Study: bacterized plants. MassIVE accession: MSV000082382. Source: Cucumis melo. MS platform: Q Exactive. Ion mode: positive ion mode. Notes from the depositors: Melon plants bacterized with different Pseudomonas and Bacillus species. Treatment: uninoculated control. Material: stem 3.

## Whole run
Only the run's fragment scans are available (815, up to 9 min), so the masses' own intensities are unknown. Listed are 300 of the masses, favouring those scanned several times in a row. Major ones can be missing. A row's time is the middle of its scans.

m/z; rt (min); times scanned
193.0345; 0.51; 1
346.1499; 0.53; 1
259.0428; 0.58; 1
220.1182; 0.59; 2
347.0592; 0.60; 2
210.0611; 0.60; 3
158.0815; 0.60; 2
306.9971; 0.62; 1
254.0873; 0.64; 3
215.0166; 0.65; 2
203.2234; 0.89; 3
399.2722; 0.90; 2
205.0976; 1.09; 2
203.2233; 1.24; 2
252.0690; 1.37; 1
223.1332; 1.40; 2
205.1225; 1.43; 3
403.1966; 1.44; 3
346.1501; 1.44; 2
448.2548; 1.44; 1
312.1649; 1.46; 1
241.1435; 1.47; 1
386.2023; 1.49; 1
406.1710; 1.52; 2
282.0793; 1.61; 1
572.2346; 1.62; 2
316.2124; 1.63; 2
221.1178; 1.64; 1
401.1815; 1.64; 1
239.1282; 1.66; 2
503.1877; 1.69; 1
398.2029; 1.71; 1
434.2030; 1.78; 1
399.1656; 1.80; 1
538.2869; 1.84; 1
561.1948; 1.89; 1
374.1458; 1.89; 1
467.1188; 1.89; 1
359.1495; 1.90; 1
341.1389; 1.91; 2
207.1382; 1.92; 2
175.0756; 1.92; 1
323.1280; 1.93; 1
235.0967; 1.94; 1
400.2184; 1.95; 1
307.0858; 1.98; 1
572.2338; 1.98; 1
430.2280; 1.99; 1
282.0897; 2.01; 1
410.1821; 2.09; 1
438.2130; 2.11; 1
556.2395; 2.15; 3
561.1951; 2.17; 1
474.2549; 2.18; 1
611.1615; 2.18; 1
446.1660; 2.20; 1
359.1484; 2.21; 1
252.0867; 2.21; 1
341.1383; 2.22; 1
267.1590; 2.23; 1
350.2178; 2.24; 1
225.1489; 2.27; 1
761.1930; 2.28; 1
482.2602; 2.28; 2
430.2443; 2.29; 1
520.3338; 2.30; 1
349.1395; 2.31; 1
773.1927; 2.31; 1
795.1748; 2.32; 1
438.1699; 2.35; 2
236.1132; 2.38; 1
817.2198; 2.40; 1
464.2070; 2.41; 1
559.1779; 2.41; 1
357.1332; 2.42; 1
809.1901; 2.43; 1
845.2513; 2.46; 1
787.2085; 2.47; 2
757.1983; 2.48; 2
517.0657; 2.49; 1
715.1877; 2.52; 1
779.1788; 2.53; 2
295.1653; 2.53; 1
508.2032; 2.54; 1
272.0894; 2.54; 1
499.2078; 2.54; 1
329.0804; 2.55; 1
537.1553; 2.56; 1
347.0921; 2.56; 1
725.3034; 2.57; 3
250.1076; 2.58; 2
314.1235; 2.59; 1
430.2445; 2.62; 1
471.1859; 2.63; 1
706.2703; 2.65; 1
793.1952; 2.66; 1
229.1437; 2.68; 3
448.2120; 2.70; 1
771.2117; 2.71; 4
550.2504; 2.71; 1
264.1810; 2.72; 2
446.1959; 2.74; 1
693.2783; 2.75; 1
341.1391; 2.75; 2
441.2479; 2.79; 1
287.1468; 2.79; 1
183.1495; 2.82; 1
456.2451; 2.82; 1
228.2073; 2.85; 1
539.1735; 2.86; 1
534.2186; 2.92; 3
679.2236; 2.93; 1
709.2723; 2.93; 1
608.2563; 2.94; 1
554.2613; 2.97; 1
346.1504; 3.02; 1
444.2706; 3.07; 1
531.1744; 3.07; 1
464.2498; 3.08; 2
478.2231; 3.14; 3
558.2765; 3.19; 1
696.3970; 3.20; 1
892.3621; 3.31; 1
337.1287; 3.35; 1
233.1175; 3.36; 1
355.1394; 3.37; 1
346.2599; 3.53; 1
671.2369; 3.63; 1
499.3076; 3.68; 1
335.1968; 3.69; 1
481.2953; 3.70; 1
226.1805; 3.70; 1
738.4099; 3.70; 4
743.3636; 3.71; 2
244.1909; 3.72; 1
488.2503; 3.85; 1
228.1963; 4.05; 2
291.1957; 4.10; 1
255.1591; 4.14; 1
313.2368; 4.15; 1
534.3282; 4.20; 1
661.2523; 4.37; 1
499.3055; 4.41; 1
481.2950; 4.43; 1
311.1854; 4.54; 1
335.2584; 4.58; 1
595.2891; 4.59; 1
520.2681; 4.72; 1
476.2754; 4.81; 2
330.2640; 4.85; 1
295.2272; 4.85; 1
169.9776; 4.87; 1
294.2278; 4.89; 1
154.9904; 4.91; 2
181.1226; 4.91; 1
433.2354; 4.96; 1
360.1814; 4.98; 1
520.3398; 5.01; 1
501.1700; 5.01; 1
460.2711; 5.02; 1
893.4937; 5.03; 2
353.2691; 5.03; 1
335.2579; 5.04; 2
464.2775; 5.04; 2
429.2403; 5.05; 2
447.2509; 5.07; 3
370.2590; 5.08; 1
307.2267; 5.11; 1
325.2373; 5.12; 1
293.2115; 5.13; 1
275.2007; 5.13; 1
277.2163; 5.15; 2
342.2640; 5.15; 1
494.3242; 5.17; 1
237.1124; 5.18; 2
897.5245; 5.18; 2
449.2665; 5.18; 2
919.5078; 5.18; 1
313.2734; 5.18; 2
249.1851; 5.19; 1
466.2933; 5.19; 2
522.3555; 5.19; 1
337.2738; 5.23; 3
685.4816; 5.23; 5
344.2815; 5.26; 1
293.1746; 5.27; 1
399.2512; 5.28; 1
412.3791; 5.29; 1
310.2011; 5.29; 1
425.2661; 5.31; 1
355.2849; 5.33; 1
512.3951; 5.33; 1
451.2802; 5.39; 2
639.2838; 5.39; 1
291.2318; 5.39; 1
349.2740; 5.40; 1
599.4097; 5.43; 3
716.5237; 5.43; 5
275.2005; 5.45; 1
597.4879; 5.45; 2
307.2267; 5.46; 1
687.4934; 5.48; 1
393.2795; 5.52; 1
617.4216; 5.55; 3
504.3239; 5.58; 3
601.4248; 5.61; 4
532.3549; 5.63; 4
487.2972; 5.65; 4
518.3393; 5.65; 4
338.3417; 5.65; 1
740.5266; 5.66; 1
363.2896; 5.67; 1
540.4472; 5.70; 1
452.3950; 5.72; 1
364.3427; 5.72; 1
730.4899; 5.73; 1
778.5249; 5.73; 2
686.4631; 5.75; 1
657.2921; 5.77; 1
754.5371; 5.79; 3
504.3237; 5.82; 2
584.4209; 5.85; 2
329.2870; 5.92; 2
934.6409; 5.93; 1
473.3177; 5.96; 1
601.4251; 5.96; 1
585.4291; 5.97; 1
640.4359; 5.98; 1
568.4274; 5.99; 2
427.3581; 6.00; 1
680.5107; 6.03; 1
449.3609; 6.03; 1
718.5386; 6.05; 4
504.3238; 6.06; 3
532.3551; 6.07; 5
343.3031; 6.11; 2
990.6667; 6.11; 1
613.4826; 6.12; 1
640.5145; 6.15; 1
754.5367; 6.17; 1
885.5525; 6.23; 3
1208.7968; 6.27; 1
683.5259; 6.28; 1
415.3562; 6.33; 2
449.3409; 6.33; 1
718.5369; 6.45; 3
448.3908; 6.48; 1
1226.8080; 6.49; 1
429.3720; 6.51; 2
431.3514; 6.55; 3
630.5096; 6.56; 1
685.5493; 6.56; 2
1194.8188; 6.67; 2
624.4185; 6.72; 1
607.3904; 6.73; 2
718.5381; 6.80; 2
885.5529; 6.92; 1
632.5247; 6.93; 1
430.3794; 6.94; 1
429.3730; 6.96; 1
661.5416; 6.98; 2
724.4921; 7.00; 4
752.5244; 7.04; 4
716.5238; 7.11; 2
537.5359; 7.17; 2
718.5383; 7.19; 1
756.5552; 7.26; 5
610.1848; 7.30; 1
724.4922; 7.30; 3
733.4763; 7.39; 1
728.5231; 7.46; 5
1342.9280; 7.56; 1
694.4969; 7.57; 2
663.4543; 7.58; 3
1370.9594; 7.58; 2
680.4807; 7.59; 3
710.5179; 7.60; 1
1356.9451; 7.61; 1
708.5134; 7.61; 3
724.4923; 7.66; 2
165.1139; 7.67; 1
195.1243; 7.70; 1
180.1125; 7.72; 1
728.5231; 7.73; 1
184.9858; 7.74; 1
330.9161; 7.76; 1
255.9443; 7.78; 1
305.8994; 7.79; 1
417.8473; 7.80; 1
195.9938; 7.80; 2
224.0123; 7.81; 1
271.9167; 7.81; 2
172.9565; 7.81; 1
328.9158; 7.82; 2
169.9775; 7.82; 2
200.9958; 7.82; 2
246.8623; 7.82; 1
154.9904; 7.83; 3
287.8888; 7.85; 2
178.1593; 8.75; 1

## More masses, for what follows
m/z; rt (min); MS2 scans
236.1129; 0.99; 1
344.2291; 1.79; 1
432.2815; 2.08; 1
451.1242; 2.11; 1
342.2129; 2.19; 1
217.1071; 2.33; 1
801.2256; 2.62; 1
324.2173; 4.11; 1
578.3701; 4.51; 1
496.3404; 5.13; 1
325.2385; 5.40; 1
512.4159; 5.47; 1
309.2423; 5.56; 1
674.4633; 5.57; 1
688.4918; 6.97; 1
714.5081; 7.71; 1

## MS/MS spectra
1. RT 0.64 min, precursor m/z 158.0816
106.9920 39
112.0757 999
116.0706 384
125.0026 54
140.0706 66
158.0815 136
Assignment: C7H11NO3, seen as [M+H]+; assigned to N-acetylproline, CC(=O)N1CCCC1C(=O)O. Class: Carboxylic acids and derivatives.
Structure candidates for C7H11NO3 [M+H]+, most likely first:
N-acetylproline, CC(=O)N1CCCC1C(=O)O, p=0.92
not listed, p=0.08
Peaks:
112.0757 = C6H10NO+ loss of CH2O2
116.0706 = C5H10NO2+ loss of C2H2O
140.0706 = C7H10NO2+ loss of H2O
158.0815 = precursor

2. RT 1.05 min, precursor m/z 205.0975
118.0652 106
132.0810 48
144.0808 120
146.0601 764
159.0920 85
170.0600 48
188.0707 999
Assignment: C11H12N2O2, seen as [M+H]+. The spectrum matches Tryptophan, NC(Cc1c[nH]c2ccccc12)C(=O)O (MSI level 2). The isomer O=C(O)CNCc1c[nH]c2ccccc12 fits about as well. Compound class: Indoles and derivatives.
Peaks:
118.0652 = C8H8N+ loss of C3H5NO2
132.0810 = C9H10N+ loss of C2H3NO2
144.0808 = C10H10N+ loss of CH3NO2
146.0601 = C9H8NO+ loss of C2H5NO
159.0920 = C10H11N2+ loss of CH2O2
170.0600 = C11H8NO+ loss of H2O + NH3
188.0707 = C11H10NO2+ loss of NH3

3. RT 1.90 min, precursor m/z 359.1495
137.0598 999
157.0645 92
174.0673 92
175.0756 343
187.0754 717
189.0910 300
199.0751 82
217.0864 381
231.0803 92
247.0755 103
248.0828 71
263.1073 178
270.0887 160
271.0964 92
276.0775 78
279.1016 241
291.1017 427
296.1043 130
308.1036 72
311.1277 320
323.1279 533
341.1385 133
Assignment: Putatively pinoresinol (C20H22O6, [M+H]+): COc1cc(C2OCC3C(c4ccc(O)c(OC)c4)OCC23)ccc1O. (Lignans, neolignans and related compounds > Furanoid lignans).
Peaks:
137.0598 = C8H9O2+
157.0645 = C11H9O+
175.0756 = C11H11O2+
187.0754 = C12H11O2+
189.0910 = C12H13O2+
199.0751 = C13H11O2+
217.0864 = C13H13O3+
231.0803 = C17H11O+
247.0755 = C17H11O2+
263.1073 = C18H15O2+
270.0887 = C16H14O4+•
271.0964 = C16H15O4+ loss of C4H8O2
279.1016 = C18H15O3+
291.1017 = C19H15O3+
296.1043 = C18H16O4+•
311.1277 = C19H19O4+ loss of CH4O2
323.1279 = C20H19O4+ loss of 2 H2O
341.1385 = C20H21O5+ loss of H2O

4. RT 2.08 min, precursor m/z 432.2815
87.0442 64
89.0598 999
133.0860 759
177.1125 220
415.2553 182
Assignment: [M+NH4]+ of C18H38O10, probably Nonaethylene glycol, OCCOCCOCCOCCOCCOCCOCCOCCOCCO. Class: Organooxygen compounds.
Structure candidates for C18H38O10 [M+NH4]+, most likely first:
Nonaethylene glycol, OCCOCCOCCOCCOCCOCCOCCOCCOCCO, p=0.88
not listed, p=0.12
Peaks:
87.0442 = C4H7O2+
89.0598 = C4H9O2+ from *CCOCCO
133.0860 = C6H13O3+ from *CCOCCOCCO
177.1125 = C8H17O4+ from *CCOCCOCCOCCO
415.2553 = C18H39O10+ loss of NH3

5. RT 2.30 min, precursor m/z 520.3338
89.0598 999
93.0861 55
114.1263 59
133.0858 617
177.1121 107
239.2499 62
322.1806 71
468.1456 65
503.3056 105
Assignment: C22H46O12, seen as [M+NH4]+; assigned to undecaethylene glycol, OCCOCCOCCOCCOCCOCCOCCOCCOCCOCCOCCO. Class: Organooxygen compounds.
Structure candidates for C22H46O12 [M+NH4]+, most likely first:
undecaethylene glycol, OCCOCCOCCOCCOCCOCCOCCOCCOCCOCCOCCO, p=0.94
not listed, p=0.06
Peaks:
89.0598 = C4H9O2+ from *CCOCCO
133.0858 = C6H13O3+ from *CCOCCOCCO
177.1121 = C8H17O4+ from *CCOCCOCCOCCO
503.3056 = C22H47O12+ loss of NH3

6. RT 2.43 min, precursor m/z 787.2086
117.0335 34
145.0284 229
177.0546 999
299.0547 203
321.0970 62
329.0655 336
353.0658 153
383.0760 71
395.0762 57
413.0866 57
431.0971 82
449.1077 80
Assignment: COc1cc(C=CC(=O)OCC2OC(OC3C(c4c(O)cc5oc(-c6ccc(O)c(O)c6)cc(=O)c5c4O)OC(CO)C(O)C3O)C(O)C(O)C2O)ccc1O or a close isomer (C37H38O19, [M+H]+). Class: Flavonoids.
Structure candidates for C37H38O19 [M+H]+, most likely first:
COc1cc(C=CC(=O)OCC2OC(OC3C(c4c(O)cc5oc(-c6ccc(O)c(O)c6)cc(=O)c5c4O)OC(CO)C(O)C3O)C(O)C(O)C2O)ccc1O, p=0.19
7-O-(6-feruoylglucosyl)isoorientin, COc1cc(C=CC(=O)OCC2OC(Oc3cc4oc(-c5ccc(O)c(O)c5)cc(=O)c4c(O)c3C3OC(CO)C(O)C(O)C3O)C(O)C(O)C2O)ccc1O, p=0.08
not listed, p=0.73
Peaks:
145.0284 = C9H5O2+
177.0546 = C10H9O3+
299.0547 = C16H11O6+
321.0970 = C16H17O7+
329.0655 = C17H13O7+
353.0658 = C19H13O7+
383.0760 = C20H15O8+
395.0762 = C21H15O8+
413.0866 = C21H17O9+
431.0971 = C21H19O10+
449.1077 = C21H21O11+

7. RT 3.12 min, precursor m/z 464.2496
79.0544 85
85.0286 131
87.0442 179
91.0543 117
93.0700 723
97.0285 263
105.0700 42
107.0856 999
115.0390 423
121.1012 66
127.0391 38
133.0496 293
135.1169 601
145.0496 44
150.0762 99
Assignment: C21H34O10, [M+NH4]+: CC1(C)C2CC=C(COC3OC(COC4OCC(O)(CO)C4O)C(O)C(O)C3O)C1C2 or an isomer (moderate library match). Compound class: Lipids and lipid-like molecules / Prenol lipids.
Peaks:
79.0544 = C6H7+
85.0286 = C4H5O2+
87.0442 = C4H7O2+
91.0543 = C7H7+
93.0700 = C7H9+
97.0285 = C5H5O2+
105.0700 = C8H9+
107.0856 = C8H11+
115.0390 = C5H7O3+
127.0391 = C6H7O3+
133.0496 = C5H9O4+
135.1169 = C10H15+
145.0496 = C6H9O4+
150.0762 = C5H12NO4+

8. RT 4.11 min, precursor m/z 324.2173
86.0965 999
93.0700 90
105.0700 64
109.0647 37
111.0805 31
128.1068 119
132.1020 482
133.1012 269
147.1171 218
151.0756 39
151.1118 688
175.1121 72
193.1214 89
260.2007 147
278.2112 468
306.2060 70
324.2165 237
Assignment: [M+H]+, C18H29NO4, CCC=CCC1C(=O)CCC1CC(=O)NC(C(=O)O)C(C)CC, JA-L-Ile [level 2] Regioisomers cannot be ruled out by MS2. (Carboxylic acids and derivatives).
Peaks:
86.0965 = C5H12N+
93.0700 = C7H9+
105.0700 = C8H9+
109.0647 = C7H9O+
128.1068 = C7H14NO+
132.1020 = C6H14NO2+
133.1012 = C10H13+
147.1171 = C11H15+
151.0756 = C9H11O2+
151.1118 = C10H15O+
175.1121 = C12H15O+
260.2007 = C17H26NO+ loss of CH2O2 + H2O
278.2112 = C17H28NO2+ loss of CH2O2
306.2060 = C18H28NO3+ loss of H2O
324.2165 = precursor

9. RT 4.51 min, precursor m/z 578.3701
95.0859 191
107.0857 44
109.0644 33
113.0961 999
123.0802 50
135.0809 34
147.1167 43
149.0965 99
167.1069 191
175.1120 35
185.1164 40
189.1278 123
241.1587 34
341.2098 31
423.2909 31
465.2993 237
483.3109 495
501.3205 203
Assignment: Level 3: C32H48O8 | [M+NH4]+ | Dihydrocucurbitacin b or isomer | CC(=O)OC(C)(C)CCC(=O)C(C)(O)C1C(O)CC2(C)C3CC=C4C(CC(O)C(=O)C4(C)C)C3(C)C(=O)CC12C. Class: Steroids and steroid derivatives.
Peaks:
113.0961 = C7H13O+
167.1069 = C10H15O2+
185.1164 = C10H17O3+
189.1278 = C13H17O+
465.2993 = C30H41O4+
483.3109 = C30H43O5+
501.3205 = C30H45O6+ loss of C2H7NO2

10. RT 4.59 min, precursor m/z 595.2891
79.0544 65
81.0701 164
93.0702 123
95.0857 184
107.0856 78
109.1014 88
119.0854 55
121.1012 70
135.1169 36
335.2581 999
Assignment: Likely the lipid LPI 18:3 (C27H47O12P, [M+H]+).
Peaks:
79.0544 = C6H7+
81.0701 = C6H9+
93.0702 = C7H9+
95.0857 = C7H11+
107.0856 = C8H11+
109.1014 = C8H13+
119.0854 = C9H11+
121.1012 = C9H13+
335.2581 = C21H35O3+

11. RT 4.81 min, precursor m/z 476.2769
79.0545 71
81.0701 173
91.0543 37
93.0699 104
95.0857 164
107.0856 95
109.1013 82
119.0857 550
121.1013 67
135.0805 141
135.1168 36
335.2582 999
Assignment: Fragments are those of a lysophosphatidylethanolamine. Mass fits LPE 18:3, C23H42NO7P, as [M+H]+.
Peaks:
79.0545 = C6H7+
81.0701 = C6H9+
93.0699 = C7H9+
95.0857 = C7H11+
107.0856 = C8H11+
109.1013 = C8H13+
119.0857 = C9H11+
121.1013 = C9H13+
135.0805 = C9H11O+
335.2582 = C21H35O3+

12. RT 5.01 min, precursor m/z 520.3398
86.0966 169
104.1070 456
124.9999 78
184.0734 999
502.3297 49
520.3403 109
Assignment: [M+H]+ of LPC 18:2, C26H50NO7P (rule-based lipid annotation).
Peaks:
86.0966 = C5H12N+
104.1070 = C5H14NO+
124.9999 = C2H6O4P+
184.0734 = C5H15NO4P+
502.3297 = C26H49NO6P+ loss of H2O
520.3403 = precursor

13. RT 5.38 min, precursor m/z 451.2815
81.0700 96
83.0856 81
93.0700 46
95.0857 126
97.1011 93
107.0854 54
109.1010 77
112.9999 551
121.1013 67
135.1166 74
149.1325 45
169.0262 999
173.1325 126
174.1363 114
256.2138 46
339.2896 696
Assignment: [M+H]+ of C22H43O7P; a weak lead is CCCCCCCCC=CCCCCCCCC(=O)OCC(O)COP(=O)(O)OC or something close to it. Class: Glycerophospholipids. This scan alone may not settle the call.
Peaks:
81.0700 = C6H9+
83.0856 = C6H11+
93.0700 = C7H9+
95.0857 = C7H11+
97.1011 = C7H13+
107.0854 = C8H11+
109.1010 = C8H13+
112.9999 = CH6O4P+
121.1013 = C9H13+
135.1166 = C10H15+
149.1325 = C11H17+
169.0262 = C4H10O5P+
173.1325 = C13H17+
339.2896 = C21H39O3+

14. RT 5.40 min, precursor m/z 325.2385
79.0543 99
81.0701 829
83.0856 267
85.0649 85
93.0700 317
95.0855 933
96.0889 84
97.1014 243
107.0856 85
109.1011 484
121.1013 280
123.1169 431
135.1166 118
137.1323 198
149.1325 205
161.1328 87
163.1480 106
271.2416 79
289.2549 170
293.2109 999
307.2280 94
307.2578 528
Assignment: A weak lead: FA 18:3;O2 methyl ester, C19H32O4, [M+H]+.
Peaks:
79.0543 = C6H7+
81.0701 = C6H9+
83.0856 = C6H11+
85.0649 = C5H9O+
93.0700 = C7H9+
95.0855 = C7H11+
97.1014 = C7H13+
107.0856 = C8H11+
109.1011 = C8H13+
121.1013 = C9H13+
123.1169 = C9H15+
135.1166 = C10H15+
137.1323 = C10H17+
149.1325 = C11H17+
161.1328 = C12H17+
163.1480 = C12H19+
293.2109 = C18H29O3+ loss of CH4O
307.2280 = C19H31O3+ loss of H2O

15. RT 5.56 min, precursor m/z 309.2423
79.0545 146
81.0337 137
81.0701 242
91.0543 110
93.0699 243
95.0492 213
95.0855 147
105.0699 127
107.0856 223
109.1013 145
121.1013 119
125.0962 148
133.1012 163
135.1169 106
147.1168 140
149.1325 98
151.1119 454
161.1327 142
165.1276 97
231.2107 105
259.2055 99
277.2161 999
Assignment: Likely the lipid FA 18:3;O methyl ester (C19H32O3, [M+H]+).
Peaks:
79.0545 = C6H7+
81.0337 = C5H5O+
81.0701 = C6H9+
91.0543 = C7H7+
93.0699 = C7H9+
95.0492 = C6H7O+
95.0855 = C7H11+
105.0699 = C8H9+
107.0856 = C8H11+
109.1013 = C8H13+
121.1013 = C9H13+
125.0962 = C8H13O+
133.1012 = C10H13+
135.1169 = C10H15+
147.1168 = C11H15+
149.1325 = C11H17+
151.1119 = C10H15O+
161.1327 = C12H17+
165.1276 = C11H17O+
231.2107 = C17H27+ loss of C2H6O3
259.2055 = C18H27O+
277.2161 = C18H29O2+ loss of CH4O

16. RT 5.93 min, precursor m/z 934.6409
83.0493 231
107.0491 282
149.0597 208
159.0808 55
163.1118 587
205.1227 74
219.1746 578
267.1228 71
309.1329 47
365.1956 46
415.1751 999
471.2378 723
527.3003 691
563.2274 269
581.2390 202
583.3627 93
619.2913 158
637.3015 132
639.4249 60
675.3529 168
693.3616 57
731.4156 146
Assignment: [M+NH4]+ of C56H84O10, probably CC(C)(C)c1cc(CCC(=O)OCC(CO)(COC(=O)CCc2cc(C(C)(C)C)c(O)c(C(C)(C)C)c2)COC(=O)CCc2cc(C(C)(C)C)c(O)c(C(C)(C)C)c2)cc(C(C)(C)C)c1O.
Structure candidates for C56H84O10 [M+NH4]+, most likely first:
CC(C)(C)c1cc(CCC(=O)OCC(CO)(COC(=O)CCc2cc(C(C)(C)C)c(O)c(C(C)(C)C)c2)COC(=O)CCc2cc(C(C)(C)C)c(O)c(C(C)(C)C)c2)cc(C(C)(C)C)c1O, p=0.75
not listed, p=0.25
Peaks:
83.0493 = C5H7O+
107.0491 = C7H7O+ hydroxybenzyl
149.0597 = C9H9O2+
159.0808 = C11H11O+
163.1118 = C11H15O+
205.1227 = C13H17O2+
219.1746 = C15H23O+ from *Cc1cc(C(C)(C)C)c(O)c(C(C)(C)C)c1
267.1228 = C14H19O5+
309.1329 = C16H21O6+
365.1956 = C20H29O6+
415.1751 = C23H27O7+
471.2378 = C27H35O7+
527.3003 = C31H43O7+
581.2390 = C32H37O10+
583.3627 = C35H51O7+
637.3015 = C36H45O10+
639.4249 = C39H59O7+
693.3616 = C40H53O10+

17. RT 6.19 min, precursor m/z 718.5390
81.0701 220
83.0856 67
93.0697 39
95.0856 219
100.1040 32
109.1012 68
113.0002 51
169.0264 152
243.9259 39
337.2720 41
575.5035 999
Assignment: [M+NH4]+ of C39H73O8P; a weak lead is 1-palmitoyl-2-linoleoyl-glycero-3-phosphoethanol, CCCCCC=CCC=CCCCCCCCC(=O)OC(COC(=O)CCCCCCCCCCCCCCC)COP(=O)(O)OCC or something close to it. Class: Glycerophospholipids.
Peaks:
81.0701 = C6H9+
83.0856 = C6H11+
95.0856 = C7H11+
109.1012 = C8H13+
113.0002 = CH6O4P+
169.0264 = C4H10O5P+
575.5035 = C37H67O4+

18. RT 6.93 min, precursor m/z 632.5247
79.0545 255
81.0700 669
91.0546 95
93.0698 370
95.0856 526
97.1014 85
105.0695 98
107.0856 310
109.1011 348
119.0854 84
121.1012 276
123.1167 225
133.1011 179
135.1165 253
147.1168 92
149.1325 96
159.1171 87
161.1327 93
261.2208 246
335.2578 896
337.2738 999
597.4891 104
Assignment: DG 18:2_18:3, C39H66O5, [M+NH4]+; diacylglycerol by its class-specific fragments.
Peaks:
79.0545 = C6H7+
81.0700 = C6H9+
91.0546 = C7H7+
93.0698 = C7H9+
95.0856 = C7H11+
97.1014 = C7H13+
105.0695 = C8H9+
107.0856 = C8H11+
109.1011 = C8H13+
119.0854 = C9H11+
121.1012 = C9H13+
123.1167 = C9H15+
133.1011 = C10H13+
135.1165 = C10H15+
147.1168 = C11H15+
149.1325 = C11H17+
159.1171 = C12H15+
161.1327 = C12H17+
261.2208 = C18H29O+
335.2578 = C21H35O3+
337.2738 = C21H37O3+
597.4891 = C39H65O4+ loss of H2O + NH3

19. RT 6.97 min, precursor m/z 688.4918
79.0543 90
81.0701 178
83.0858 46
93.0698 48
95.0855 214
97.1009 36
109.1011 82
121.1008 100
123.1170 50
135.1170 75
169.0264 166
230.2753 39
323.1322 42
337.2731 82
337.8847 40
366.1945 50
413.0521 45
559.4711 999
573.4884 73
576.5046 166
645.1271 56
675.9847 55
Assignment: [M+NH4]+ of C37H67O8P; a weak lead is CCC=CCC=CCC=CCCCCCCCCCC(=O)OC(COC(=O)CCCCCCCCCCCC)COP(=O)(O)OC or something close to it. Class: Glycerophospholipids.
Peaks:
79.0543 = C6H7+
81.0701 = C6H9+
83.0858 = C6H11+
93.0698 = C7H9+
95.0855 = C7H11+
109.1011 = C8H13+
121.1008 = C9H13+
123.1170 = C9H15+
135.1170 = C10H15+
169.0264 = C4H10O5P+
337.2731 = C21H37O3+
559.4711 = C36H63O4+

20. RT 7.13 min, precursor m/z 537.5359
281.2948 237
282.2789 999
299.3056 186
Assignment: [M+H]+ of C34H68N2O2; probably N-[2-(hexadecanoylamino)ethyl]hexadecanamide, CCCCCCCCCCCCCCCC(=O)NCCNC(=O)CCCCCCCCCCCCCCC or a near isomer. Class: Fatty Acyls.
Peaks:
281.2948 = C18H37N2+
282.2789 = C18H36NO+
299.3056 = C18H39N2O+

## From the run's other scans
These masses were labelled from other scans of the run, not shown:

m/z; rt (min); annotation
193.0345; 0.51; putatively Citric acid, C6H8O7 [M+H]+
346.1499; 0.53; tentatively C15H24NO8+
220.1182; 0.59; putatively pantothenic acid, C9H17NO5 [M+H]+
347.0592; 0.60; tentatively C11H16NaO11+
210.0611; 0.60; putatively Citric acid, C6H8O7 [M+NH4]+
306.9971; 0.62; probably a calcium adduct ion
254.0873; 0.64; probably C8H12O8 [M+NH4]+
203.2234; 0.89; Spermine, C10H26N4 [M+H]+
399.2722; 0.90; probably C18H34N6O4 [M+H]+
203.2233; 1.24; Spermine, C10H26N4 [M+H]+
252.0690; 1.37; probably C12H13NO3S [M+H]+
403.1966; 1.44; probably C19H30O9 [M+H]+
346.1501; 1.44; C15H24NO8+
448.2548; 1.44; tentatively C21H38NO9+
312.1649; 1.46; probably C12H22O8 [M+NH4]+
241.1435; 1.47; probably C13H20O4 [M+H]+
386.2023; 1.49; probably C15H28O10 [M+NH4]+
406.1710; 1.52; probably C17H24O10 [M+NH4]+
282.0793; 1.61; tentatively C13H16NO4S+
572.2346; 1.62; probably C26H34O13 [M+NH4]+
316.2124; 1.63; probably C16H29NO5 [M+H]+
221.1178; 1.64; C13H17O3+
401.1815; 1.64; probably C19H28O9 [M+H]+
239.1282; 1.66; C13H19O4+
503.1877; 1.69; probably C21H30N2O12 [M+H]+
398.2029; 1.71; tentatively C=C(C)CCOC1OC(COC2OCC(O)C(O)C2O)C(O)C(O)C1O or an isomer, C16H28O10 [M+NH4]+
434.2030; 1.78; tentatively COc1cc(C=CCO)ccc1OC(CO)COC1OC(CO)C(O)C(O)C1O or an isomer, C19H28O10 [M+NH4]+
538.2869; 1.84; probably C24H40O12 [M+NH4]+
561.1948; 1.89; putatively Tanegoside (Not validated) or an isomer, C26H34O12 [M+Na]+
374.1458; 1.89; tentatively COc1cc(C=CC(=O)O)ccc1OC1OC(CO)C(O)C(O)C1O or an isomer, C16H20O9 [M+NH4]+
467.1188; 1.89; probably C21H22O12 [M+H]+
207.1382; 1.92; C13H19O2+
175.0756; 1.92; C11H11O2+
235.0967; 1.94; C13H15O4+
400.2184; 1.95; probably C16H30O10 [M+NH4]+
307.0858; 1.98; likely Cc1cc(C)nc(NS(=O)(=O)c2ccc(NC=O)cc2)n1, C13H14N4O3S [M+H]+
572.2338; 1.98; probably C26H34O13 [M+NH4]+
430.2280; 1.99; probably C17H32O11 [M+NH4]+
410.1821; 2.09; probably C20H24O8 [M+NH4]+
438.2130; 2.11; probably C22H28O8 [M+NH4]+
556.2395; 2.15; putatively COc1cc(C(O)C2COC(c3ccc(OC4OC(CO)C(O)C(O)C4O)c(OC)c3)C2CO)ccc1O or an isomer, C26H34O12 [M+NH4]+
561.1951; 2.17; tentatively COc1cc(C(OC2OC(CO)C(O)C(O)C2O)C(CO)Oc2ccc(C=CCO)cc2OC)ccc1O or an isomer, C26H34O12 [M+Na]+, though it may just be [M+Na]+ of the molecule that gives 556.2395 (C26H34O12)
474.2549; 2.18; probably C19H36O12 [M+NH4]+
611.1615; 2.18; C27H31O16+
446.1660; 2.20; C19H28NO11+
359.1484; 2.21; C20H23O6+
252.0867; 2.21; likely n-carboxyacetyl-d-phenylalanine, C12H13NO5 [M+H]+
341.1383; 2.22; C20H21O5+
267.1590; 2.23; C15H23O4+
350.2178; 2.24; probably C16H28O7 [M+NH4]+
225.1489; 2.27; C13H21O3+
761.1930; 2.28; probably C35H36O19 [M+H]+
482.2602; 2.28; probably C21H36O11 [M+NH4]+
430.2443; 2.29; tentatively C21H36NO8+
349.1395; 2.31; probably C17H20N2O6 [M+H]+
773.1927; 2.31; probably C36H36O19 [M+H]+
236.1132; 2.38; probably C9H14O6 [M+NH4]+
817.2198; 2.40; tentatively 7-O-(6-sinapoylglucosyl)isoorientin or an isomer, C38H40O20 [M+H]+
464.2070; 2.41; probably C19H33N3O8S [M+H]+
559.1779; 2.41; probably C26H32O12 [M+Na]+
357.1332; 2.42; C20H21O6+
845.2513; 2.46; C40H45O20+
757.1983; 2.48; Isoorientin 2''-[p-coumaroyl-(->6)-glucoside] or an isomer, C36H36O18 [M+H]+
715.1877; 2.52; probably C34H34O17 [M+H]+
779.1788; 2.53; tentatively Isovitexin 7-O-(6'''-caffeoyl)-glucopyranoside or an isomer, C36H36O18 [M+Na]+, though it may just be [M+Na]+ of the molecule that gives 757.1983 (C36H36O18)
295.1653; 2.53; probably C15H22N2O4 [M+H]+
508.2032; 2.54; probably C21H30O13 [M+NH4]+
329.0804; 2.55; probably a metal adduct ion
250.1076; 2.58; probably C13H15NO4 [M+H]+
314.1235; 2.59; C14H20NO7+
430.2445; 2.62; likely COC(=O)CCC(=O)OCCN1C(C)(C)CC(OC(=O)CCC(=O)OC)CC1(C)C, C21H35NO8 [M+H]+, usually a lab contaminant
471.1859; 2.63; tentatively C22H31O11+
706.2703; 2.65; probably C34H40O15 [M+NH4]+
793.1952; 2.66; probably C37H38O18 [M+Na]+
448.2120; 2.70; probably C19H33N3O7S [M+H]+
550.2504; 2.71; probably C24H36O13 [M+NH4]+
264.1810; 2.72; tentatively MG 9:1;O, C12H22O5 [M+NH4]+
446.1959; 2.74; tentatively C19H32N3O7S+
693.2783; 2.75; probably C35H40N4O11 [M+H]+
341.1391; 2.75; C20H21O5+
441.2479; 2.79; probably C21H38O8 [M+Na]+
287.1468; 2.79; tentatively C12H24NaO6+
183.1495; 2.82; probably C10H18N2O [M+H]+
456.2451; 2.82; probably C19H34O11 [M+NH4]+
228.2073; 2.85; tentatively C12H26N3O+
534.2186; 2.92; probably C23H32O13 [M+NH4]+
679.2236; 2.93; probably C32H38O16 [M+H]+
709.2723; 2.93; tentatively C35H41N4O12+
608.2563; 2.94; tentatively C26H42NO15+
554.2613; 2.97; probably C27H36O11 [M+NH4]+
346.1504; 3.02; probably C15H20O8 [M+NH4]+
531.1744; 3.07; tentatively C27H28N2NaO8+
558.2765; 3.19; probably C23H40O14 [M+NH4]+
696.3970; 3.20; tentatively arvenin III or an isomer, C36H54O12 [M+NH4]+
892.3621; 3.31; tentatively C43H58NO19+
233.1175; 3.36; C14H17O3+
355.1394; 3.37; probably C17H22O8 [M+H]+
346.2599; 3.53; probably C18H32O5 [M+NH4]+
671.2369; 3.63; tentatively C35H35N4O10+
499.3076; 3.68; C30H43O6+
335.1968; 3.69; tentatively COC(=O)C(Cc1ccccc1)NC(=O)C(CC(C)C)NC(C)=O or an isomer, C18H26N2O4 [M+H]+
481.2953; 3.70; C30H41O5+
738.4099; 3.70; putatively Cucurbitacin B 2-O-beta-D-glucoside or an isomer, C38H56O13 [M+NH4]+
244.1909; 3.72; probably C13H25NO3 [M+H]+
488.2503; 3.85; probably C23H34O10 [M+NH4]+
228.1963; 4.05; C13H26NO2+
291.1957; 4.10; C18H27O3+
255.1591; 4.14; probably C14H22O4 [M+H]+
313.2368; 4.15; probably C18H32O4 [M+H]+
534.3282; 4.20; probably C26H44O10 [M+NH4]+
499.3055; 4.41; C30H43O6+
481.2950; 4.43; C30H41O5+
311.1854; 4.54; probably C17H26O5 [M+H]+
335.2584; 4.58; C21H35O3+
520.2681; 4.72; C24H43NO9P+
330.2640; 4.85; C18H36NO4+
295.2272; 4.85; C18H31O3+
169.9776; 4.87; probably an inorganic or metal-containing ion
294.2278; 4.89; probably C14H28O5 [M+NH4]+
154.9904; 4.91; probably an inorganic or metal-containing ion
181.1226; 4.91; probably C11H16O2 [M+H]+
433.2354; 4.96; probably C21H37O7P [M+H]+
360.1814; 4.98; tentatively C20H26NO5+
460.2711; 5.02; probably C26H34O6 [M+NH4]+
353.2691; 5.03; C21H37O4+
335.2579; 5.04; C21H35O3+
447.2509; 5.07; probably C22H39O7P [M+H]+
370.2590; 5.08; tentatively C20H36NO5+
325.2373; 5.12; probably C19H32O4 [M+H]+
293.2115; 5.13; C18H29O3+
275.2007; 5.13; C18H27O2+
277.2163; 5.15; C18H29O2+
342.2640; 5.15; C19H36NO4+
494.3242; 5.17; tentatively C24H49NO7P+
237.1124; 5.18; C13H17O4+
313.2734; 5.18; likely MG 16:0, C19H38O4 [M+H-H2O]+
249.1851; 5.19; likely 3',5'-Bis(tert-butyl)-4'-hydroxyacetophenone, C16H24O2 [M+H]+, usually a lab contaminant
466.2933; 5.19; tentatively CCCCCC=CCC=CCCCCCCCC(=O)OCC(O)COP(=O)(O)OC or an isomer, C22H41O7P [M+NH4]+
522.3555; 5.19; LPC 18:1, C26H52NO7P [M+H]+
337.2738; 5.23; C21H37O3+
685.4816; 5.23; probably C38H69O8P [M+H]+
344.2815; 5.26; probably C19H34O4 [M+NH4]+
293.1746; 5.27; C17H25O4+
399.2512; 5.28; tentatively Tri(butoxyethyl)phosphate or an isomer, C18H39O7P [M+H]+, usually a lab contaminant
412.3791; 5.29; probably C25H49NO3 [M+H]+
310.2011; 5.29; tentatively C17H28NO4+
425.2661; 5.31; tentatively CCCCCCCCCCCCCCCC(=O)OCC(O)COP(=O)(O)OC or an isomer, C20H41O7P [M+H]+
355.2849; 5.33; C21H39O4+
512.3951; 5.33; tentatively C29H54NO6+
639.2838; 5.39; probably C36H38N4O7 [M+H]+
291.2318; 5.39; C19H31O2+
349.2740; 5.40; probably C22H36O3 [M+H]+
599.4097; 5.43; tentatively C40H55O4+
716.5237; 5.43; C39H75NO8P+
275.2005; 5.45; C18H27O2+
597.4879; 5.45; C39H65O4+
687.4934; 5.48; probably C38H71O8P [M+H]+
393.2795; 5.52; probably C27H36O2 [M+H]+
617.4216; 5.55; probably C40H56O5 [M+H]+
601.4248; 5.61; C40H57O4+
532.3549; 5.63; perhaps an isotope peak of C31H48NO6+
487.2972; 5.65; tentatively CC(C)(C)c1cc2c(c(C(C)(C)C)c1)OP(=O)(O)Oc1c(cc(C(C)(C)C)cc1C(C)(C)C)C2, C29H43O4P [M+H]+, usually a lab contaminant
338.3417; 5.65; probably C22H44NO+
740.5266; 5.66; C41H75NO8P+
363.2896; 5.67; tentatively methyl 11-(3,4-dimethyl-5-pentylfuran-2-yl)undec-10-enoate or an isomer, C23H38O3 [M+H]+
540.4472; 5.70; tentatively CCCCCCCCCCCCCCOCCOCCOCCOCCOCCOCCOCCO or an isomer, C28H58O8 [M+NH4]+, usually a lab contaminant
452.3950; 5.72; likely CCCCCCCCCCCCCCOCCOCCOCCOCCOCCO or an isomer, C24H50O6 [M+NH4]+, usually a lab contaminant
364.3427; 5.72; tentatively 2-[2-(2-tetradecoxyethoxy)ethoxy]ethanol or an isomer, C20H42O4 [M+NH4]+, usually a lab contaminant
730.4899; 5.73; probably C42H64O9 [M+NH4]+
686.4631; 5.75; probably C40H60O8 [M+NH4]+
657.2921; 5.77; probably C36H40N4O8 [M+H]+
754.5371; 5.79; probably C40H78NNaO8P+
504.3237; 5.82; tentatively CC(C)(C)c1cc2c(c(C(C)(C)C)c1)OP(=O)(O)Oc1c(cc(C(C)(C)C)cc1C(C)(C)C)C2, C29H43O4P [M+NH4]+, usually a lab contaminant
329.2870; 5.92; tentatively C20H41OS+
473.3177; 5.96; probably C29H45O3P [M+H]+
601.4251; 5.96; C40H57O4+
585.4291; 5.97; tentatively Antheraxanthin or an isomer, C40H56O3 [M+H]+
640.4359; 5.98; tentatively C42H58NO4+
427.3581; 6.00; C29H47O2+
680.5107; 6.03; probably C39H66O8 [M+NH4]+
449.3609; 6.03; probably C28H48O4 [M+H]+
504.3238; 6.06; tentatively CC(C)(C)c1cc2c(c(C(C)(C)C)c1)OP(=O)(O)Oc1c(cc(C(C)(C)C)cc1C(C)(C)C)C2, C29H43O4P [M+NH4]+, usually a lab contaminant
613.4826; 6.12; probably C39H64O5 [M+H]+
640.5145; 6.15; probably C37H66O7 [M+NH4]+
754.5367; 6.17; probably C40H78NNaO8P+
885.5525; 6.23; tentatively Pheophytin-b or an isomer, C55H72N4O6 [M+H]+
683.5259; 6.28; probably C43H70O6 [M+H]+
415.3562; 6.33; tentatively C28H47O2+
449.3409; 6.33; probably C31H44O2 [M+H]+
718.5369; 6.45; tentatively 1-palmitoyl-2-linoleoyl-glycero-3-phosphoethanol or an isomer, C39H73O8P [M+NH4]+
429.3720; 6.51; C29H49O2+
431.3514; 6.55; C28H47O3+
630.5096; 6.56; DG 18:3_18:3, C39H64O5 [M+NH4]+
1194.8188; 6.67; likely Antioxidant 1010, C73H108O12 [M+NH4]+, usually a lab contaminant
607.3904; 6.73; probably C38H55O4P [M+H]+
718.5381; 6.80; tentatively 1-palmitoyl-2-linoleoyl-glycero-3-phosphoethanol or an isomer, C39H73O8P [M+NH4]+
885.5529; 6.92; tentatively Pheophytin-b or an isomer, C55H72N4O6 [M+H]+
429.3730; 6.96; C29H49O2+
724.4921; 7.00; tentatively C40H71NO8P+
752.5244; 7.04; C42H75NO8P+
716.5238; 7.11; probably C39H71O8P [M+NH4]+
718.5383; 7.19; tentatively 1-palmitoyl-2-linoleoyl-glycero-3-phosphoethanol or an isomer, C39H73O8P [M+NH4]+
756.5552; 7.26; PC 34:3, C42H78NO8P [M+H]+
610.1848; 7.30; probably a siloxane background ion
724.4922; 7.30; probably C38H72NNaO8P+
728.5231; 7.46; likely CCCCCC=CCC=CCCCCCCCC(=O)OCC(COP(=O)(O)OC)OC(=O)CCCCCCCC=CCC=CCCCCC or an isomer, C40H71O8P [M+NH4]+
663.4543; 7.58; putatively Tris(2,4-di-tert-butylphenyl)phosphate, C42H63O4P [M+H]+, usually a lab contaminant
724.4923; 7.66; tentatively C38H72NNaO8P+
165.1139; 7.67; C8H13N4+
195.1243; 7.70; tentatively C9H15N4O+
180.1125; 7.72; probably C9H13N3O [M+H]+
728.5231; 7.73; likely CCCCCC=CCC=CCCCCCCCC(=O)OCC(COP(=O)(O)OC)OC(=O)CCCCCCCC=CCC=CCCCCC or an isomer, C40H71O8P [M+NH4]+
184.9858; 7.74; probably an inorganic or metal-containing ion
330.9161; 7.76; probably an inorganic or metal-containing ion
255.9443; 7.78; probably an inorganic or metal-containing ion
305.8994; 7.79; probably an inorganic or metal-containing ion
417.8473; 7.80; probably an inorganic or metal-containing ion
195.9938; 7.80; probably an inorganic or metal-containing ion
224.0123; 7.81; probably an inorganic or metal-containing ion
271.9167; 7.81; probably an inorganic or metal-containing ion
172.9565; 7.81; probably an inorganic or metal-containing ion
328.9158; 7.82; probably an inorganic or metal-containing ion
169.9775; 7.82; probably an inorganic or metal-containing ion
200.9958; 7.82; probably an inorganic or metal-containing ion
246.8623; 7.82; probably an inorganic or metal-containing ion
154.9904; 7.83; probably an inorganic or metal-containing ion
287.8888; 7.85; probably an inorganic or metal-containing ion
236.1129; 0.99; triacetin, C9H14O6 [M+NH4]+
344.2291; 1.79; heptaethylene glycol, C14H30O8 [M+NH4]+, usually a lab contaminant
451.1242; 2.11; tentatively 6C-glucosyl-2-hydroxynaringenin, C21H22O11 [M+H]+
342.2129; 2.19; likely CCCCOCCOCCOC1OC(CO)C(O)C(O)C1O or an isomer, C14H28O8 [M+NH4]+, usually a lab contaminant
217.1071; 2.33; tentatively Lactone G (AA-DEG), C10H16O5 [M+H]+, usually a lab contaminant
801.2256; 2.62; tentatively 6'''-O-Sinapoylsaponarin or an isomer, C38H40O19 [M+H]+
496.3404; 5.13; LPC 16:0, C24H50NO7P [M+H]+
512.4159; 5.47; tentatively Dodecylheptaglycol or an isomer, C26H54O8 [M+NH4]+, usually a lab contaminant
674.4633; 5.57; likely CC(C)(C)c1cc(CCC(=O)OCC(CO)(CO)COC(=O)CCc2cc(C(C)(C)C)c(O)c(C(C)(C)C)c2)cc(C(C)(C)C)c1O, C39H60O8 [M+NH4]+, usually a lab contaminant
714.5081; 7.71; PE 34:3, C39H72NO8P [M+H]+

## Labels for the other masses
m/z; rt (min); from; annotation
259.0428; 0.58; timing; probably [M+Na]+ of the molecule that gives 254.0873 (C8H12O8)
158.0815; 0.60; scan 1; N-acetylproline, C7H11NO3 [M+H]+
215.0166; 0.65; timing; probably [M+Na]+ of the molecule that gives 210.0611 (putatively Citric acid)
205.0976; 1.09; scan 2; putatively Tryptophan or an isomer, C11H12N2O2 [M+H]+
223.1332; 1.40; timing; probably [M+H-H2O]+ of the molecule that gives 241.1435 (C13H20O4)
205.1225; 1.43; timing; probably [M+H-2H2O]+ of the molecule that gives 241.1435 (C13H20O4)
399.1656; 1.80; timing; probably [M+H-H2O]+ of the molecule that gives 434.2030 (tentatively COc1cc(C=CCO)ccc1OC(CO)COC1OC(CO)C(O)C(O)C1O or an isomer)
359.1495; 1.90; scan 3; putatively pinoresinol, C20H22O6 [M+H]+
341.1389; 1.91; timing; probably [M+H-H2O]+ of the molecule that gives 359.1495 (putatively pinoresinol)
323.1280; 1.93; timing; probably [M+H-2H2O]+ of the molecule that gives 359.1495 (putatively pinoresinol)
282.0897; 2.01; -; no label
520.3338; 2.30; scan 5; undecaethylene glycol, C22H46O12 [M+NH4]+, usually a lab contaminant
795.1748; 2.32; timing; probably [M+Na]+ of the molecule that gives 773.1927 (C36H36O19)
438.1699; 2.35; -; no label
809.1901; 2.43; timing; probably [M+Na]+ of the molecule that gives 787.2085 (C37H38O19)
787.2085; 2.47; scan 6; COc1cc(C=CC(=O)OCC2OC(OC3C(c4c(O)cc5oc(-c6ccc(O)c(O)c6)cc(=O)c5c4O)OC(CO)C(O)C3O)C(O)C(O)C2O)ccc1O or an isomer, C37H38O19 [M+H]+
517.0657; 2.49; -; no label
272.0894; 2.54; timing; probably [M+Na]+ of the molecule that gives 250.1076 (C13H15NO4)
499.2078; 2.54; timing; probably [2M+H]+ of the molecule that gives 250.1076 (C13H15NO4)
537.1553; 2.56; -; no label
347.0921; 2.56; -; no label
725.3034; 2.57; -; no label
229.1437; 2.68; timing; probably [M+H-H2O]+ of the molecule that gives 264.1810 (tentatively MG 9:1;O)
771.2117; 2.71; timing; probably [M+H]+ of the molecule that gives 793.1952 (C37H38O18)
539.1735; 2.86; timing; probably [M+Na]+ of the molecule that gives 534.2186 (C23H32O13)
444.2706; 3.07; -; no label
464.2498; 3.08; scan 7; tentatively CC1(C)C2CC=C(COC3OC(COC4OCC(O)(CO)C4O)C(O)C(O)C3O)C1C2 or an isomer, C21H34O10 [M+NH4]+
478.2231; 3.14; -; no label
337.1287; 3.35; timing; probably [M+H-H2O]+ of the molecule that gives 355.1394 (C17H22O8)
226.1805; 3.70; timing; probably [M+H-H2O]+ of the molecule that gives 244.1909 (C13H25NO3)
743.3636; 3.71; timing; probably [M+Na]+ of the molecule that gives 738.4099 (putatively Cucurbitacin B 2-O-beta-D-glucoside or an isomer)
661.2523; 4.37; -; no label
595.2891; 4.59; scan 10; likely LPI 18:3, C27H47O12P [M+H]+
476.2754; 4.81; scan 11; LPE 18:3, C23H42NO7P [M+H]+
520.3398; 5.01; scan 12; LPC 18:2, C26H50NO7P [M+H]+
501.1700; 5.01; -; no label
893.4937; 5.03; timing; probably [2M+H]+ of the molecule that gives 447.2509 (C22H39O7P)
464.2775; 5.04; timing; probably [M+NH4]+ of the molecule that gives 447.2509 (C22H39O7P)
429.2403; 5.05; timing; probably [M+H-H2O]+ of the molecule that gives 447.2509 (C22H39O7P)
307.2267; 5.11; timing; probably [M+H-H2O]+ of the molecule that gives 325.2373 (C19H32O4)
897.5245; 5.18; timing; probably [2M+H]+ of the molecule that gives 466.2933 (tentatively CCCCCC=CCC=CCCCCCCCC(=O)OCC(O)COP(=O)(O)OC or an isomer)
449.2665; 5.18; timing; probably [M+H]+ of the molecule that gives 466.2933 (tentatively CCCCCC=CCC=CCCCCCCCC(=O)OCC(O)COP(=O)(O)OC or an isomer)
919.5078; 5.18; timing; probably [2M+Na]+ of the molecule that gives 466.2933 (tentatively CCCCCC=CCC=CCCCCCCCC(=O)OCC(O)COP(=O)(O)OC or an isomer)
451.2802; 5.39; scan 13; tentatively CCCCCCCCC=CCCCCCCCC(=O)OCC(O)COP(=O)(O)OC or an isomer, C22H43O7P [M+H]+
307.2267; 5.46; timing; probably [M+H-H2O]+ of the molecule that gives 325.2385 (tentatively FA 18:3;O2 methyl ester)
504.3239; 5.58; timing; probably [M+NH4]+ of the molecule that gives 487.2972 (C29H43O4P), usually a lab contaminant
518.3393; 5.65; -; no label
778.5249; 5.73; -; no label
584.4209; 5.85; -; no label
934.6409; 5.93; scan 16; likely CC(C)(C)c1cc(CCC(=O)OCC(CO)(COC(=O)CCc2cc(C(C)(C)C)c(O)c(C(C)(C)C)c2)COC(=O)CCc2cc(C(C)(C)C)c(O)c(C(C)(C)C)c2)cc(C(C)(C)C)c1O, C56H84O10 [M+NH4]+, usually a lab contaminant
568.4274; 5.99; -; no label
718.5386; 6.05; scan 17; tentatively 1-palmitoyl-2-linoleoyl-glycero-3-phosphoethanol or an isomer, C39H73O8P [M+NH4]+
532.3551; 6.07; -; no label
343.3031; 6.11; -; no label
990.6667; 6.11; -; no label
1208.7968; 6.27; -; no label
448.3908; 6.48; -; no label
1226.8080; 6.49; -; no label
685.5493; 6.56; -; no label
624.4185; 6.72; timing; probably [M+NH4]+ of the molecule that gives 607.3904 (C38H55O4P)
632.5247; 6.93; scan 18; DG 18:2_18:3, C39H66O5 [M+NH4]+
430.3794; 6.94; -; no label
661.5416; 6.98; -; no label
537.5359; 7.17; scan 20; likely N-[2-(hexadecanoylamino)ethyl]hexadecanamide or an isomer, C34H68N2O2 [M+H]+, usually a lab contaminant
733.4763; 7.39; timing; probably [M+Na]+ of the molecule that gives 728.5231 (C40H71O8P)
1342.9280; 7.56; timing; probably [2M+NH4]+ of the molecule that gives 663.4543 (putatively Tris(2,4-di-tert-butylphenyl)phosphate), usually a lab contaminant
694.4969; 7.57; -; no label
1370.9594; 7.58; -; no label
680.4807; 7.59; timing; probably [M+NH4]+ of the molecule that gives 663.4543 (putatively Tris(2,4-di-tert-butylphenyl)phosphate), usually a lab contaminant
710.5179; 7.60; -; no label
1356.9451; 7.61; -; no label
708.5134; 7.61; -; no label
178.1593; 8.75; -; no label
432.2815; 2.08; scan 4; likely Nonaethylene glycol, C18H38O10 [M+NH4]+, usually a lab contaminant
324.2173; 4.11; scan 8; putatively JA-L-Ile or an isomer, C18H29NO4 [M+H]+
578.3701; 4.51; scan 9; tentatively Dihydrocucurbitacin b or an isomer, C32H48O8 [M+NH4]+
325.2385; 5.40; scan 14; tentatively FA 18:3;O2 methyl ester, C19H32O4 [M+H]+
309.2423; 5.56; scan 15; likely FA 18:3;O methyl ester, C19H32O3 [M+H]+
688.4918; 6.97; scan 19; tentatively CCC=CCC=CCC=CCCCCCCCCCC(=O)OC(COC(=O)CCCCCCCCCCCC)COP(=O)(O)OC or an isomer, C37H67O8P [M+NH4]+

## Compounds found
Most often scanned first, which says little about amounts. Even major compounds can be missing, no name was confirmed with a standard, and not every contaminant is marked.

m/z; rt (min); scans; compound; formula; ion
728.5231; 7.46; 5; likely CCCCCC=CCC=CCCCCCCCC(=O)OCC(COP(=O)(O)OC)OC(=O)CCCCCCCC=CCC=CCCCCC or an isomer; C40H71O8P; [M+NH4]+
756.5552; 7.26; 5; PC 34:3; C42H78NO8P; [M+H]+
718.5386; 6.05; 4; tentatively 1-palmitoyl-2-linoleoyl-glycero-3-phosphoethanol or an isomer; C39H73O8P; [M+NH4]+
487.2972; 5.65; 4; tentatively CC(C)(C)c1cc2c(c(C(C)(C)C)c1)OP(=O)(O)Oc1c(cc(C(C)(C)C)cc1C(C)(C)C)C2, usually a lab contaminant; C29H43O4P; [M+H]+
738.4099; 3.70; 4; putatively Cucurbitacin B 2-O-beta-D-glucoside or an isomer; C38H56O13; [M+NH4]+
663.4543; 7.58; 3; putatively Tris(2,4-di-tert-butylphenyl)phosphate, usually a lab contaminant; C42H63O4P; [M+H]+
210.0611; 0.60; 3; putatively Citric acid; C6H8O7; [M+NH4]+
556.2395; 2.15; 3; putatively COc1cc(C(O)C2COC(c3ccc(OC4OC(CO)C(O)C(O)C4O)c(OC)c3)C2CO)ccc1O or an isomer; C26H34O12; [M+NH4]+
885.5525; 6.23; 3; tentatively Pheophytin-b or an isomer; C55H72N4O6; [M+H]+
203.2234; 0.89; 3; Spermine; C10H26N4; [M+H]+
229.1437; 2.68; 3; tentatively MG 9:1;O; C12H22O5; probably [M+H-H2O]+
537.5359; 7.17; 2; likely N-[2-(hexadecanoylamino)ethyl]hexadecanamide or an isomer, usually a lab contaminant; C34H68N2O2; [M+H]+
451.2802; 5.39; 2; tentatively CCCCCCCCC=CCCCCCCCC(=O)OCC(O)COP(=O)(O)OC or an isomer; C22H43O7P; [M+H]+
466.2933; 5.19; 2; tentatively CCCCCC=CCC=CCCCCCCCC(=O)OCC(O)COP(=O)(O)OC or an isomer; C22H41O7P; [M+NH4]+
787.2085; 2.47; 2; COc1cc(C=CC(=O)OCC2OC(OC3C(c4c(O)cc5oc(-c6ccc(O)c(O)c6)cc(=O)c5c4O)OC(CO)C(O)C3O)C(O)C(O)C2O)ccc1O or an isomer; C37H38O19; [M+H]+
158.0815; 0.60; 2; N-acetylproline; C7H11NO3; [M+H]+
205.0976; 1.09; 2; putatively Tryptophan or an isomer; C11H12N2O2; [M+H]+
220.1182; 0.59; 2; putatively pantothenic acid; C9H17NO5; [M+H]+
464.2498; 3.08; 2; tentatively CC1(C)C2CC=C(COC3OC(COC4OCC(O)(CO)C4O)C(O)C(O)C3O)C1C2 or an isomer; C21H34O10; [M+NH4]+
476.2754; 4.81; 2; LPE 18:3; C23H42NO7P; [M+H]+
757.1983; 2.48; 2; Isoorientin 2''-[p-coumaroyl-(->6)-glucoside] or an isomer; C36H36O18; [M+H]+
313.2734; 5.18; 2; likely MG 16:0; C19H38O4; [M+H-H2O]+
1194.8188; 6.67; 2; likely Antioxidant 1010, usually a lab contaminant; C73H108O12; [M+NH4]+
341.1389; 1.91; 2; putatively pinoresinol; C20H22O6; probably [M+H-H2O]+
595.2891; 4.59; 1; likely LPI 18:3; C27H47O12P; [M+H]+
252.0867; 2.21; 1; likely n-carboxyacetyl-d-phenylalanine; C12H13NO5; [M+H]+
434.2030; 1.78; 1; tentatively COc1cc(C=CCO)ccc1OC(CO)COC1OC(CO)C(O)C(O)C1O or an isomer; C19H28O10; [M+NH4]+
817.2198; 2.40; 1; tentatively 7-O-(6-sinapoylglucosyl)isoorientin or an isomer; C38H40O20; [M+H]+
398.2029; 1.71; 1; tentatively C=C(C)CCOC1OC(COC2OCC(O)C(O)C2O)C(O)C(O)C1O or an isomer; C16H28O10; [M+NH4]+
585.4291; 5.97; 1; tentatively Antheraxanthin or an isomer; C40H56O3; [M+H]+
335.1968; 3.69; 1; tentatively COC(=O)C(Cc1ccccc1)NC(=O)C(CC(C)C)NC(C)=O or an isomer; C18H26N2O4; [M+H]+
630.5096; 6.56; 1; DG 18:3_18:3; C39H64O5; [M+NH4]+
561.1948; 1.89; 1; putatively Tanegoside (Not validated) or an isomer; C26H34O12; [M+Na]+
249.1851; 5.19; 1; likely 3',5'-Bis(tert-butyl)-4'-hydroxyacetophenone, usually a lab contaminant; C16H24O2; [M+H]+
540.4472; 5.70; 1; tentatively CCCCCCCCCCCCCCOCCOCCOCCOCCOCCOCCOCCO or an isomer, usually a lab contaminant; C28H58O8; [M+NH4]+
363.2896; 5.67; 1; tentatively methyl 11-(3,4-dimethyl-5-pentylfuran-2-yl)undec-10-enoate or an isomer; C23H38O3; [M+H]+
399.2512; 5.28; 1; tentatively Tri(butoxyethyl)phosphate or an isomer, usually a lab contaminant; C18H39O7P; [M+H]+
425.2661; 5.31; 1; tentatively CCCCCCCCCCCCCCCC(=O)OCC(O)COP(=O)(O)OC or an isomer; C20H41O7P; [M+H]+
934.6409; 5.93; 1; likely CC(C)(C)c1cc(CCC(=O)OCC(CO)(COC(=O)CCc2cc(C(C)(C)C)c(O)c(C(C)(C)C)c2)COC(=O)CCc2cc(C(C)(C)C)c(O)c(C(C)(C)C)c2)cc(C(C)(C)C)c1O, usually a lab contaminant; C56H84O10; [M+NH4]+
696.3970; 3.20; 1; tentatively arvenin III or an isomer; C36H54O12; [M+NH4]+
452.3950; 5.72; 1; likely CCCCCCCCCCCCCCOCCOCCOCCOCCOCCO or an isomer, usually a lab contaminant; C24H50O6; [M+NH4]+
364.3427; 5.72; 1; tentatively 2-[2-(2-tetradecoxyethoxy)ethoxy]ethanol or an isomer, usually a lab contaminant; C20H42O4; [M+NH4]+
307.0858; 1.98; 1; likely Cc1cc(C)nc(NS(=O)(=O)c2ccc(NC=O)cc2)n1; C13H14N4O3S; [M+H]+
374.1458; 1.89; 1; tentatively COc1cc(C=CC(=O)O)ccc1OC1OC(CO)C(O)C(O)C1O or an isomer; C16H20O9; [M+NH4]+
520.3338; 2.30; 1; undecaethylene glycol, usually a lab contaminant; C22H46O12; [M+NH4]+
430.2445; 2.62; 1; likely COC(=O)CCC(=O)OCCN1C(C)(C)CC(OC(=O)CCC(=O)OC)CC1(C)C, usually a lab contaminant; C21H35NO8; [M+H]+
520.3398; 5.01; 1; LPC 18:2; C26H50NO7P; [M+H]+
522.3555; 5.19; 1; LPC 18:1; C26H52NO7P; [M+H]+
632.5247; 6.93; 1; DG 18:2_18:3; C39H66O5; [M+NH4]+
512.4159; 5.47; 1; tentatively Dodecylheptaglycol or an isomer, usually a lab contaminant; C26H54O8; [M+NH4]+
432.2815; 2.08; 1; likely Nonaethylene glycol, usually a lab contaminant; C18H38O10; [M+NH4]+
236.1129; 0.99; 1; triacetin; C9H14O6; [M+NH4]+
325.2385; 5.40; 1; tentatively FA 18:3;O2 methyl ester; C19H32O4; [M+H]+
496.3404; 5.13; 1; LPC 16:0; C24H50NO7P; [M+H]+
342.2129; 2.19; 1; likely CCCCOCCOCCOC1OC(CO)C(O)C(O)C1O or an isomer, usually a lab contaminant; C14H28O8; [M+NH4]+
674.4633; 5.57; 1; likely CC(C)(C)c1cc(CCC(=O)OCC(CO)(CO)COC(=O)CCc2cc(C(C)(C)C)c(O)c(C(C)(C)C)c2)cc(C(C)(C)C)c1O, usually a lab contaminant; C39H60O8; [M+NH4]+
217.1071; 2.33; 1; tentatively Lactone G (AA-DEG), usually a lab contaminant; C10H16O5; [M+H]+
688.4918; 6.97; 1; tentatively CCC=CCC=CCC=CCCCCCCCCCC(=O)OC(COC(=O)CCCCCCCCCCCC)COP(=O)(O)OC or an isomer; C37H67O8P; [M+NH4]+
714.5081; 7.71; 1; PE 34:3; C39H72NO8P; [M+H]+
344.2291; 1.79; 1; heptaethylene glycol, usually a lab contaminant; C14H30O8; [M+NH4]+
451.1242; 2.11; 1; tentatively 6C-glucosyl-2-hydroxynaringenin; C21H22O11; [M+H]+
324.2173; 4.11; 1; putatively JA-L-Ile or an isomer; C18H29NO4; [M+H]+
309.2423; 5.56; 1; likely FA 18:3;O methyl ester; C19H32O3; [M+H]+
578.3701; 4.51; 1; tentatively Dihydrocucurbitacin b or an isomer; C32H48O8; [M+NH4]+
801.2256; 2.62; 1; tentatively 6'''-O-Sinapoylsaponarin or an isomer; C38H40O19; [M+H]+